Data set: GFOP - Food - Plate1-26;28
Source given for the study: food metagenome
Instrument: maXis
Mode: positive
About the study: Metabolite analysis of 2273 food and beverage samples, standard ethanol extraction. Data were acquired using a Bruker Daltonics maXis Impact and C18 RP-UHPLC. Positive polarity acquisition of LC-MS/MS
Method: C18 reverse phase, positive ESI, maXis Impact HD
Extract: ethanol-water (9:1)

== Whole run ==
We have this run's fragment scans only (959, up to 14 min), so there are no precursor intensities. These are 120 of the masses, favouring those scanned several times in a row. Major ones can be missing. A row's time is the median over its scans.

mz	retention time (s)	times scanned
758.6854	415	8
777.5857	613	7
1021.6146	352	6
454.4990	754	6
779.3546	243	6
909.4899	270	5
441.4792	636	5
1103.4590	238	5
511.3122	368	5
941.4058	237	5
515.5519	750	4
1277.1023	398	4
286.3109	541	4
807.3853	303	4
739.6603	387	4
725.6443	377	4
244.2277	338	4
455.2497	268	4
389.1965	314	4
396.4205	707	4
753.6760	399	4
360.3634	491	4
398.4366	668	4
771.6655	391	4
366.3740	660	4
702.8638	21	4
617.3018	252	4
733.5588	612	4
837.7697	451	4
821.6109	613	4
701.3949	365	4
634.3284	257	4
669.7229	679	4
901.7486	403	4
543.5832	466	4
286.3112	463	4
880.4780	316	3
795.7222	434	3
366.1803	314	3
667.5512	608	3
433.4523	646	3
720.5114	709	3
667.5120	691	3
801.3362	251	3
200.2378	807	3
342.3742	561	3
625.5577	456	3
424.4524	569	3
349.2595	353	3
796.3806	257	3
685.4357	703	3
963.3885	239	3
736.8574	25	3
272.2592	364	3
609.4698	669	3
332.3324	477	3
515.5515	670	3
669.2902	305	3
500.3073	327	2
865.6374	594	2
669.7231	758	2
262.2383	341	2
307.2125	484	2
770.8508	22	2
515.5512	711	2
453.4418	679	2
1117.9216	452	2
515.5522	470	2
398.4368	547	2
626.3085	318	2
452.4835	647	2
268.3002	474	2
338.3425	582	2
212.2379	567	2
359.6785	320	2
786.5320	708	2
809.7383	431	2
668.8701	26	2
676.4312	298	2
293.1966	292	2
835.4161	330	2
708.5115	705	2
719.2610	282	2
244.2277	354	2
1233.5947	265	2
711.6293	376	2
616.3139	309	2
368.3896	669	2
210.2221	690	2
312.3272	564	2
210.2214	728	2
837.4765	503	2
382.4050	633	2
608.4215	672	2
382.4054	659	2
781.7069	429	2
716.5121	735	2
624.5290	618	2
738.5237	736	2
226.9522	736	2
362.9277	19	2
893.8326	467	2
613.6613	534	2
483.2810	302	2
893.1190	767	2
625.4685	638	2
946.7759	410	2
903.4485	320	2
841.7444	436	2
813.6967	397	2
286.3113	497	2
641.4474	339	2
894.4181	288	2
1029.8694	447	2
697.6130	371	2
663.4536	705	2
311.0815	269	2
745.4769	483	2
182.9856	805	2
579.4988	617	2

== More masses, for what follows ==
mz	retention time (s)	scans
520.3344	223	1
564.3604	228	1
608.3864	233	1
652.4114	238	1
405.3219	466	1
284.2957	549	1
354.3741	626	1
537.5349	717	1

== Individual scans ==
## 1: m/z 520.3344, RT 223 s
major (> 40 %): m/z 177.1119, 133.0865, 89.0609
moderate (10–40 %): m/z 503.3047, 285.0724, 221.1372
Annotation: C22H46O12, seen as [M+NH4]+; assigned to undecaethylene glycol, OCCOCCOCCOCCOCCOCCOCCOCCOCCOCCOCCO. Likely class: Organooxygen compounds.
Possible structures for C22H46O12 [M+NH4]+ (probability): 93% undecaethylene glycol, OCCOCCOCCOCCOCCOCCOCCOCCOCCOCCOCCO; 7% none of these
Assigned peaks: 89.0609: C4H9O2+ from *CCOCCO; 133.0865: C6H13O3+ from *CCOCCOCCO; 177.1119: C8H17O4+ from *CCOCCOCCOCCO

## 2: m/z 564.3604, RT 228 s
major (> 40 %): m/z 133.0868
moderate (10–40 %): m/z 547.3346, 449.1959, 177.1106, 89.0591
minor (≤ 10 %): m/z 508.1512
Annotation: [M+NH4]+ of C24H50O13, probably dodecaethylene glycol, OCCOCCOCCOCCOCCOCCOCCOCCOCCOCCOCCOCCO. Likely class: Organooxygen compounds. This scan alone may not settle the call.
Possible structures for C24H50O13 [M+NH4]+ (probability): 76% dodecaethylene glycol, OCCOCCOCCOCCOCCOCCOCCOCCOCCOCCOCCOCCO; 24% none of these
Assigned peaks: 89.0591: C4H9O2+ from *CCOCCO; 133.0868: C6H13O3+ from *CCOCCOCCO; 547.3346: C24H51O13+ (NH3 lost)

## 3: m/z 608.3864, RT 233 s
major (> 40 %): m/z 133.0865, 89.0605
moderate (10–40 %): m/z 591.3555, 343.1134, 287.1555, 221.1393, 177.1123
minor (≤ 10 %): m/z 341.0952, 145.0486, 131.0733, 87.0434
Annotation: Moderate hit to HO-PEG13-OH, C(COCCOCCOCCOCCOCCOCCO)OCCOCCOCCOCCOCCOCCO; C26H54O14 as [M+NH4]+. The formula is firmer than the structure.
Assigned peaks: 87.0434: C4H7O2+; 89.0605: C4H9O2+; 133.0865: C6H13O3+; 177.1123: C8H17O4+; 221.1393: C10H21O5+

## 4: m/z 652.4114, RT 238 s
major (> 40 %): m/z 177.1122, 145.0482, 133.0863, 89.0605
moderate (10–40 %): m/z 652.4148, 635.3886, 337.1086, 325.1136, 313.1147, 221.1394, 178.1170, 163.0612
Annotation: [M+NH4]+ of C28H58O15, probably HO-PEG14-OH, OCCOCCOCCOCCOCCOCCOCCOCCOCCOCCOCCOCCOCCOCCO. Likely class: Organooxygen compounds.
Possible structures for C28H58O15 [M+NH4]+ (probability): 81% HO-PEG14-OH, OCCOCCOCCOCCOCCOCCOCCOCCOCCOCCOCCOCCOCCOCCO; 19% none of these
Assigned peaks: 89.0605: C4H9O2+ from *CCOCCO; 133.0863: C6H13O3+ from *CCOCCOCCO; 163.0612: C6H11O5+; 177.1122: C8H17O4+ from *CCOCCOCCOCCO; 221.1394: C10H21O5+ from *CCOCCOCCOCCOCCO; 313.1147: C11H21O10+; 325.1136: C12H21O10+; 635.3886: C28H59O15+ (NH3 lost); 652.4148: C28H62NO15+ (precursor)

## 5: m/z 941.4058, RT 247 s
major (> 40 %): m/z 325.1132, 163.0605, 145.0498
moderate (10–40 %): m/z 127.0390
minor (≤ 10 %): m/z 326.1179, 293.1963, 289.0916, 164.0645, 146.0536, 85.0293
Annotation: [M+H]+ of C38H68O26; a weak lead is CCCCCCCCOC1OC(CO)C(O)C(O)C1OC1OC(CO)C(O)C(OC2OC(CO)C(O)C(OC3OC(CO)C(O)C(OC4OC(CO)C(O)C(O)C4O)C3O)C2O)C1O or something close to it. Likely class: Fatty Acyls.
Assigned peaks: 85.0293: C4H5O2+; 127.0390: C6H7O3+; 145.0498: C6H9O4+; 163.0605: C6H11O5+; 289.0916: C12H17O8+; 293.1963: C14H29O6+; 325.1132: C12H21O10+

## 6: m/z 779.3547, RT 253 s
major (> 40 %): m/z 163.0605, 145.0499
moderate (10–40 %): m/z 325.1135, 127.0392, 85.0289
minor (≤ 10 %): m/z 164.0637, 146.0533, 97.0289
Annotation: [M+H]+ of C32H58O21; a weak lead is CCCCCCCCOC1OC(COC2OC(COC3OC(COC4OC(CO)C(O)C(O)C4O)C(O)C(O)C3O)C(O)C(O)C2O)C(O)C(O)C1O or something close to it.
Assigned peaks: 85.0289: C4H5O2+; 97.0289: C5H5O2+; 127.0392: C6H7O3+; 145.0499: C6H9O4+; 163.0605: C6H11O5+; 325.1135: C12H21O10+

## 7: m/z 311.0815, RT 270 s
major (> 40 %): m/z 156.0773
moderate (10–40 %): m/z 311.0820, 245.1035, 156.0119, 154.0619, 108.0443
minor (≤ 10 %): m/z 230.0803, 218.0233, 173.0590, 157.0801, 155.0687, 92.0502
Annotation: [M+H]+ of C12H14N4O4S, probably Sulfadimethoxine, COc1cc(NS(=O)(=O)c2ccc(N)cc2)nc(OC)n1. Likely class: Benzene and substituted derivatives.
Possible structures for C12H14N4O4S [M+H]+ (probability): 79% Sulfadimethoxine, COc1cc(NS(=O)(=O)c2ccc(N)cc2)nc(OC)n1; 9% sulphamoprine, COc1cc(OC)nc(NS(=O)(=O)c2ccc(N)cc2)n1; 5% Sulfadoxine, COc1ncnc(NS(=O)(=O)c2ccc(N)cc2)c1OC; 7% none of these
Assigned peaks: 92.0502: C6H6N+ from *c1ccc(N)cc1; 108.0443: C6H6NO+; 154.0619: C6H8N3O2+ from *Nc1cc(OC)nc(OC)n1; 156.0119: C6H6NO2S+ from *S(=O)(=O)c1ccc(N)cc1; 156.0773: C6H10N3O2+ from *Nc1cc(OC)nc(OC)n1; 218.0233: C6H8N3O4S+ from *S(=O)(=O)Nc1cc(OC)nc(OC)n1; 245.1035: C12H13N4O2+ (H2O2S lost); 311.0820: C12H15N4O4S+ (precursor)

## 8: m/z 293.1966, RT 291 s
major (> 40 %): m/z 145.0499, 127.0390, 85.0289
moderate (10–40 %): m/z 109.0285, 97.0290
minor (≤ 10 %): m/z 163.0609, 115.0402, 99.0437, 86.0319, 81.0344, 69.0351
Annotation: [M+H]+ of C14H28O6; a weak lead is Octyl beta-D-glucopyranoside, CCCCCCCCOC1OC(CO)C(O)C(O)C1O or something close to it. Likely class: Fatty Acyls.
Assigned peaks: 81.0344: C5H5O+; 85.0289: C4H5O2+; 97.0290: C5H5O2+; 99.0437: C5H7O2+; 109.0285: C6H5O2+; 115.0402: C5H7O3+; 127.0390: C6H7O3+; 145.0499: C6H9O4+; 163.0609: C6H11O5+ (C8H18O lost)

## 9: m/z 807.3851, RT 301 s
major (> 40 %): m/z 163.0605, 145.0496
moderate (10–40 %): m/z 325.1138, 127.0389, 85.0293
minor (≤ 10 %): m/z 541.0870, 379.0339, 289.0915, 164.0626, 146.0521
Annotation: C34H63O21+; most likely C34H62O21 as [M+H]+. No structure assigned.
Possible structures for C34H62O21 [M+H]+ (probability): 21% CCCCCCCCCCOC1OC(CO)C(OC2OC(CO)C(OC3OC(CO)C(OC4OC(CO)C(O)C(O)C4O)C(O)C3O)C(O)C2O)C(O)C1O; 79% none of these
Assigned peaks: 85.0293: C4H5O2+; 127.0389: C6H7O3+; 145.0496: C6H9O4+; 163.0605: C6H11O5+; 289.0915: C12H17O8+; 325.1138: C12H21O10+; 541.0870: C15H25O21+

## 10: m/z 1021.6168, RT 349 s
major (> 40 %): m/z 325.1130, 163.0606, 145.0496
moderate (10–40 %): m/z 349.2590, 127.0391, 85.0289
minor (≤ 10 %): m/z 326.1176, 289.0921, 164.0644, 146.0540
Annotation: C48H93O22+; most likely C24H46O11 as [2M+H]+. No structure assigned. Another ion of the same compound would help confirm this.
Assigned peaks: 85.0289: C4H5O2+; 127.0391: C6H7O3+; 145.0496: C6H9O4+; 163.0606: C6H11O5+; 289.0921: C12H17O8+; 325.1130: C12H21O10+; 349.2590: C18H37O6+

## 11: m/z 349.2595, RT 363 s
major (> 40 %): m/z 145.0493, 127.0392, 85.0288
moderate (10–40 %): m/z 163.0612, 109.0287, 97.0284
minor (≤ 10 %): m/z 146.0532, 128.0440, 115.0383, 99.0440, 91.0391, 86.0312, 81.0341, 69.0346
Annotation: [M+H]+ of C18H36O6; a weak lead is Lauryl glucoside, CCCCCCCCCCCCOC1OC(CO)C(O)C(O)C1O or something close to it. Likely class: Fatty Acyls.
Assigned peaks: 69.0346: C4H5O+; 81.0341: C5H5O+; 85.0288: C4H5O2+; 91.0391: C3H7O3+; 97.0284: C5H5O2+; 99.0440: C5H7O2+; 109.0287: C6H5O2+; 115.0383: C5H7O3+; 127.0392: C6H7O3+; 145.0493: C6H9O4+; 163.0612: C6H11O5+ (C12H26O lost)

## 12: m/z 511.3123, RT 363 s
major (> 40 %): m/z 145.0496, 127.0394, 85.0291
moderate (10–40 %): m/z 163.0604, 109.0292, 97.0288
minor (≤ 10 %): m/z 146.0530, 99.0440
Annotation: [M+H]+ of C24H46O11; a weak lead is CCCCCCCCCCCCOC1OC(CO)C(OC2OC(CO)C(O)C(O)C2O)C(O)C1O or something close to it. Likely class: Fatty Acyls.
Possible structures for C24H46O11 [M+H]+ (probability): 23% CCCCCCCCCCCCOC1OC(CO)C(OC2OC(CO)C(O)C(O)C2O)C(O)C1O; 16% CCCCCCCCCCCCOC1OC(COC2OC(CO)C(O)C(O)C2O)C(O)C(O)C1O; 4% CCCCCCCCCCCCOC1OC(CO)C(O)C(O)C1OC1OC(CO)C(O)C(O)C1O; 57% none of these
Assigned peaks: 85.0291: C4H5O2+; 97.0288: C5H5O2+; 99.0440: C5H7O2+; 109.0292: C6H5O2+; 127.0394: C6H7O3+; 145.0496: C6H9O4+; 163.0604: C6H11O5+

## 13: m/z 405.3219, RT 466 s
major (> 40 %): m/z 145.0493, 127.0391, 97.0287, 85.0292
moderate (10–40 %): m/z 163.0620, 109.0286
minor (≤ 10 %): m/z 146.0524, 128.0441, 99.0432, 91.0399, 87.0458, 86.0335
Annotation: [M+H]+ of C22H44O6; a weak lead is 2-hexadecoxy-6-(hydroxymethyl)oxane-3,4,5-triol, CCCCCCCCCCCCCCCCOC1OC(CO)C(O)C(O)C1O or something close to it. Likely class: Fatty Acyls.
Assigned peaks: 85.0292: C4H5O2+; 91.0399: C3H7O3+; 97.0287: C5H5O2+; 109.0286: C6H5O2+; 127.0391: C6H7O3+; 145.0493: C6H9O4+

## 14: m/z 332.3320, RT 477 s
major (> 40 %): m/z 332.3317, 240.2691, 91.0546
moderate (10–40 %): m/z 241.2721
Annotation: [M]+ of C23H42N: Benzyl-dimethyl-tetradecylammonium, CCCCCCCCCCCCCC[N+](C)(C)Cc1ccccc1, or an isomer much like it. Likely class: Benzene and substituted derivatives.
Assigned peaks: 91.0546: C7H7+; 240.2691: C16H34N+ (C7H8 lost); 332.3317: C23H42N+ (precursor)

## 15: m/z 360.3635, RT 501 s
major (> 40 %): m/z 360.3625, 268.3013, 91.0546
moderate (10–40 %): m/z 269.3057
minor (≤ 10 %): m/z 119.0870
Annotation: [M]+ of C25H46N: Cetalkonium, CCCCCCCCCCCCCCCC[N+](C)(C)Cc1ccccc1, or an isomer much like it. Likely class: Benzene and substituted derivatives.
Assigned peaks: 91.0546: C7H7+; 268.3013: C18H38N+ (C7H8 lost); 360.3625: C25H46N+ (precursor)

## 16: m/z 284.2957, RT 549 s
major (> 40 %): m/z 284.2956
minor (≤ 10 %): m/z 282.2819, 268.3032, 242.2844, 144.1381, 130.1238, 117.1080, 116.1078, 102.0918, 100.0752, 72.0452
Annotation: [M+H]+ of C18H37NO; probably N,N-dimethylhexadecanamide, CCCCCCCCCCCCCCCC(=O)N(C)C or a near isomer. Likely class: Fatty Acyls.
Assigned peaks: 72.0452: C3H6NO+; 100.0752: C5H10NO+ (C13H28 lost); 102.0918: C5H12NO+ (C13H26 lost); 116.1078: C6H14NO+ (C12H24 lost); 130.1238: C7H16NO+ (C11H22 lost); 144.1381: C8H18NO+ (C10H20 lost); 242.2844: C16H36N+ (C2H2O lost); 284.2956: C18H38NO+ (precursor)

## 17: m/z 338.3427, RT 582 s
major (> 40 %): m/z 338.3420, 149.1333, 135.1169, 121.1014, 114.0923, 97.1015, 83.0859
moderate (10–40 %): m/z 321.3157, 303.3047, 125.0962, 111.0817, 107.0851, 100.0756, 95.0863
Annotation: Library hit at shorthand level: FA 22:1 amide | C22H43NO | [M+H]+. (fatty acid amide).
Assigned peaks: 83.0859: C6H11+; 95.0863: C7H11+; 97.1015: C7H13+; 100.0756: C5H10NO+; 107.0851: C8H11+; 114.0923: C6H12NO+; 121.1014: C9H13+; 125.0962: C8H13O+; 135.1169: C10H15+; 149.1333: C11H17+; 303.3047: C22H39+ (H2O + NH3 lost); 321.3157: C22H41O+ (NH3 lost); 338.3420: C22H44NO+ (precursor)

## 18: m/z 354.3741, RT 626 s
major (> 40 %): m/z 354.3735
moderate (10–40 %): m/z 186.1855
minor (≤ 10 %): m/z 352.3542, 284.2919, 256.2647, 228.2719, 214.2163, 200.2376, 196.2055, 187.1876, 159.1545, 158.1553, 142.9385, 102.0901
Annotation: [M+H]+ of C23H47NO; a weak lead is N-dodecylundecanamide, CCCCCCCCCCCCNC(=O)CCCCCCCCCC or something close to it. Likely class: Fatty Acyls.
Possible structures for C23H47NO [M+H]+ (probability): 36% N-dodecylundecanamide, CCCCCCCCCCCCNC(=O)CCCCCCCCCC; 4% CCCCCCCCCCCCN(C)C(=O)CCCCCCCCC (in silico); 60% none of these
Assigned peaks: 186.1855: C11H24NO+ (C12H24 lost); 196.2055: C13H26N+ (C10H22O lost); 200.2376: C13H30N+ (C10H18O lost); 214.2163: C13H28NO+ (C10H20 lost); 256.2647: C16H34NO+ (C7H14 lost); 354.3735: C23H48NO+ (precursor)

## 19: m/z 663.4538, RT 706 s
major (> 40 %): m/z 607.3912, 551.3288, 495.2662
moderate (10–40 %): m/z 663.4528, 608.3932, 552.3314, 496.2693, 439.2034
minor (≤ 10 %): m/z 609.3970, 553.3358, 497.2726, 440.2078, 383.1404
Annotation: Level 2: Tris(2,4-di-tert-butylphenyl)phosphate | C42H63O4P | [M+H]+ | CC(C)(C)c1ccc(OP(=O)(Oc2ccc(C(C)(C)C)cc2C(C)(C)C)Oc2ccc(C(C)(C)C)cc2C(C)(C)C)c(C(C)(C)C)c1. (Organic acids and derivatives / Organic phosphoric acids and derivatives).
Assigned peaks: 383.1404: C22H24O4P+; 439.2034: C26H32O4P+; 495.2662: C30H40O4P+ (C12H24 lost); 551.3288: C34H48O4P+ (C8H16 lost); 607.3912: C38H56O4P+ (C4H8 lost); 663.4528: C42H64O4P+ (precursor)

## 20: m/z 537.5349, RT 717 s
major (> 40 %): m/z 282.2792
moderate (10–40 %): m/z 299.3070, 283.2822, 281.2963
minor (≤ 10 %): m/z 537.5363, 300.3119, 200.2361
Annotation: [M+H]+ of C34H68N2O2; a weak lead is N-[2-(hexadecanoylamino)ethyl]hexadecanamide, CCCCCCCCCCCCCCCC(=O)NCCNC(=O)CCCCCCCCCCCCCCC or something close to it. Likely class: Fatty Acyls. This scan alone may not settle the call.
Assigned peaks: 281.2963: C18H37N2+; 282.2792: C18H36NO+; 299.3070: C18H39N2O+; 537.5363: C34H69N2O2+ (precursor)

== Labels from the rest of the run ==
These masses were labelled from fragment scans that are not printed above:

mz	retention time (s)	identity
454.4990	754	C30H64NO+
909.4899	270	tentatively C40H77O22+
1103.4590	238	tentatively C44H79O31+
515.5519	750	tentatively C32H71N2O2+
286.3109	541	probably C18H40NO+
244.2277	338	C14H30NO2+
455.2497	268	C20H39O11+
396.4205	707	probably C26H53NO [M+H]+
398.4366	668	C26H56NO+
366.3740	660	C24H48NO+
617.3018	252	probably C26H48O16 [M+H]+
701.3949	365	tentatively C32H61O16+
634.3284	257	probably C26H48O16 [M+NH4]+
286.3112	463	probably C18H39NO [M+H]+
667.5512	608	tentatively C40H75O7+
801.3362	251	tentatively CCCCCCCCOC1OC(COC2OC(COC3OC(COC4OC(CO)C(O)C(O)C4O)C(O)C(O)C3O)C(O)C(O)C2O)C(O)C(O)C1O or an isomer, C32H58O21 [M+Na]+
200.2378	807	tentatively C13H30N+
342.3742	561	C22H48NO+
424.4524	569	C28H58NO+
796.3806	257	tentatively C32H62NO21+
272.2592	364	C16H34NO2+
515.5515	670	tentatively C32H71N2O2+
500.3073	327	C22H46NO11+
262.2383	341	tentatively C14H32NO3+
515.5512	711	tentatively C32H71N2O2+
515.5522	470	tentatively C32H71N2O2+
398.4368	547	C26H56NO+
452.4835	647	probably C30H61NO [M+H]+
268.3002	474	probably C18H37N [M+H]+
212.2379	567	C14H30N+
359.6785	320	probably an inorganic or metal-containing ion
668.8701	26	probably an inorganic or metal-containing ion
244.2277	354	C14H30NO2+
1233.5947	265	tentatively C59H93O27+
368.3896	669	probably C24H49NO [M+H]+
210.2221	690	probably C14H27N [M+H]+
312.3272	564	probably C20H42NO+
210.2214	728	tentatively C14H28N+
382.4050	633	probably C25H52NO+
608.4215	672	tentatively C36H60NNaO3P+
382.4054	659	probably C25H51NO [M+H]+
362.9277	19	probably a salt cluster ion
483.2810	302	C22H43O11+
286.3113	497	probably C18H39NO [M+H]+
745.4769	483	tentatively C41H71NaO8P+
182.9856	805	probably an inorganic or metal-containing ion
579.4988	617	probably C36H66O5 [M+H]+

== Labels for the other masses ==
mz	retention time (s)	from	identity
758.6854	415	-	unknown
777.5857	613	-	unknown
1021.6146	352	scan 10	probably C24H46O11 [2M+H]+
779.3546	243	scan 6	tentatively CCCCCCCCOC1OC(COC2OC(COC3OC(COC4OC(CO)C(O)C(O)C4O)C(O)C(O)C3O)C(O)C(O)C2O)C(O)C(O)C1O or an isomer, C32H58O21 [M+H]+
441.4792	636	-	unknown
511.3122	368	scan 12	tentatively CCCCCCCCCCCCOC1OC(CO)C(OC2OC(CO)C(O)C(O)C2O)C(O)C1O or an isomer, C24H46O11 [M+H]+, usually a lab contaminant
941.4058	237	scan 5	tentatively CCCCCCCCOC1OC(CO)C(O)C(O)C1OC1OC(CO)C(O)C(OC2OC(CO)C(O)C(OC3OC(CO)C(O)C(OC4OC(CO)C(O)C(O)C4O)C3O)C2O)C1O or an isomer, C38H68O26 [M+H]+
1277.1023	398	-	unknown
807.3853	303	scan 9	probably C34H62O21 [M+H]+
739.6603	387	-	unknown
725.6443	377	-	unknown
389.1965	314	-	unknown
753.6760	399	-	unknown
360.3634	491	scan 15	Cetalkonium or an isomer, C25H46N [M]+, usually a lab contaminant
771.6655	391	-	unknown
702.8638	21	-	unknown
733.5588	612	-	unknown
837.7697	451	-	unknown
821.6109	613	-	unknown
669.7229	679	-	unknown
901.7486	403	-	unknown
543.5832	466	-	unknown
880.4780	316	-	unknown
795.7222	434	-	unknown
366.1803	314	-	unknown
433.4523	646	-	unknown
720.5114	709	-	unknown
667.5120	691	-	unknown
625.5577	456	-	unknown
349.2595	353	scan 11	tentatively Lauryl glucoside or an isomer, C18H36O6 [M+H]+, usually a lab contaminant
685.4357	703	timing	probably [M+Na]+ of the molecule that gives 663.4536 (putatively Tris(2,4-di-tert-butylphenyl)phosphate), usually a lab contaminant
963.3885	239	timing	probably [M+Na]+ of the molecule that gives 941.4058 (C38H68O26)
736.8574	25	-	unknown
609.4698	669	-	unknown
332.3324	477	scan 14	Benzyl-dimethyl-tetradecylammonium or an isomer, C23H42N [M]+, usually a lab contaminant
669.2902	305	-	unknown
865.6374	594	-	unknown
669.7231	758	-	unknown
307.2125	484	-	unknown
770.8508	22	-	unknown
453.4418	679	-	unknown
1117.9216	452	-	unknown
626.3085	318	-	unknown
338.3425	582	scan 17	putatively FA 22:1 amide, C22H43NO [M+H]+, usually a lab contaminant
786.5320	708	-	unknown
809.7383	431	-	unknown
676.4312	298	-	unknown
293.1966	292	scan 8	tentatively Octyl beta-D-glucopyranoside or an isomer, C14H28O6 [M+H]+, usually a lab contaminant
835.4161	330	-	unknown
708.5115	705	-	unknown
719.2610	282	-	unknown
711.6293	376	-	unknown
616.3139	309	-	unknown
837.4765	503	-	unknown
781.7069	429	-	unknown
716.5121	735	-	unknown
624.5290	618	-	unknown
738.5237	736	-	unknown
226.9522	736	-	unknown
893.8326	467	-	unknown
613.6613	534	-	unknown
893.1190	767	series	probably an ethoxylated polymer, one of a series with steps of C2H4O
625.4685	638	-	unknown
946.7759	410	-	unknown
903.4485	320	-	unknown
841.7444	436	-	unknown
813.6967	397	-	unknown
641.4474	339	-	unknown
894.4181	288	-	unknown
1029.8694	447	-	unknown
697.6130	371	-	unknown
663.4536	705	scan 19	putatively Tris(2,4-di-tert-butylphenyl)phosphate, C42H63O4P [M+H]+, usually a lab contaminant
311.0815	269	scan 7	likely Sulfadimethoxine, C12H14N4O4S [M+H]+, often an added standard
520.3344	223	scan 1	undecaethylene glycol, C22H46O12 [M+NH4]+, usually a lab contaminant
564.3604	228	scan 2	likely dodecaethylene glycol, C24H50O13 [M+NH4]+, usually a lab contaminant
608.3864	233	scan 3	tentatively HO-PEG13-OH or an isomer, C26H54O14 [M+NH4]+, usually a lab contaminant
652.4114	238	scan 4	likely HO-PEG14-OH, C28H58O15 [M+NH4]+, usually a lab contaminant
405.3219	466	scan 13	tentatively 2-hexadecoxy-6-(hydroxymethyl)oxane-3,4,5-triol or an isomer, C22H44O6 [M+H]+
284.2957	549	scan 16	likely N,N-dimethylhexadecanamide or an isomer, C18H37NO [M+H]+, usually a lab contaminant
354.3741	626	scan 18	tentatively N-dodecylundecanamide or an isomer, C23H47NO [M+H]+, usually a lab contaminant
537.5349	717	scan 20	tentatively N-[2-(hexadecanoylamino)ethyl]hexadecanamide or an isomer, C34H68N2O2 [M+H]+, usually a lab contaminant

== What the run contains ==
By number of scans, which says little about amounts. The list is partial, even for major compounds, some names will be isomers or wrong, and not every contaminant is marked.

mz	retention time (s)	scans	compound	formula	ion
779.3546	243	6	tentatively CCCCCCCCOC1OC(COC2OC(COC3OC(COC4OC(CO)C(O)C(O)C4O)C(O)C(O)C3O)C(O)C(O)C2O)C(O)C(O)C1O or an isomer	C32H58O21	[M+H]+
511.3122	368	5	tentatively CCCCCCCCCCCCOC1OC(CO)C(OC2OC(CO)C(O)C(O)C2O)C(O)C1O or an isomer, usually a lab contaminant	C24H46O11	[M+H]+
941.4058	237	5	tentatively CCCCCCCCOC1OC(CO)C(O)C(O)C1OC1OC(CO)C(O)C(OC2OC(CO)C(O)C(OC3OC(CO)C(O)C(OC4OC(CO)C(O)C(O)C4O)C3O)C2O)C1O or an isomer	C38H68O26	[M+H]+
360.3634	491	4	Cetalkonium or an isomer, usually a lab contaminant	C25H46N	[M]+
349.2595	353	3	tentatively Lauryl glucoside or an isomer, usually a lab contaminant	C18H36O6	[M+H]+
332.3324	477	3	Benzyl-dimethyl-tetradecylammonium or an isomer, usually a lab contaminant	C23H42N	[M]+
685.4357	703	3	putatively Tris(2,4-di-tert-butylphenyl)phosphate, usually a lab contaminant	C42H63O4P	probably [M+Na]+
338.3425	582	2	putatively FA 22:1 amide, usually a lab contaminant	C22H43NO	[M+H]+
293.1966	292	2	tentatively Octyl beta-D-glucopyranoside or an isomer, usually a lab contaminant	C14H28O6	[M+H]+
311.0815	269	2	likely Sulfadimethoxine, often an added standard	C12H14N4O4S	[M+H]+
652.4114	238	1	likely HO-PEG14-OH, usually a lab contaminant	C28H58O15	[M+NH4]+
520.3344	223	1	undecaethylene glycol, usually a lab contaminant	C22H46O12	[M+NH4]+
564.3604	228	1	likely dodecaethylene glycol, usually a lab contaminant	C24H50O13	[M+NH4]+
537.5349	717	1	tentatively N-[2-(hexadecanoylamino)ethyl]hexadecanamide or an isomer, usually a lab contaminant	C34H68N2O2	[M+H]+
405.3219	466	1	tentatively 2-hexadecoxy-6-(hydroxymethyl)oxane-3,4,5-triol or an isomer	C22H44O6	[M+H]+
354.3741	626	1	tentatively N-dodecylundecanamide or an isomer, usually a lab contaminant	C23H47NO	[M+H]+
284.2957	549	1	likely N,N-dimethylhexadecanamide or an isomer, usually a lab contaminant	C18H37NO	[M+H]+
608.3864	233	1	tentatively HO-PEG13-OH or an isomer, usually a lab contaminant	C26H54O14	[M+NH4]+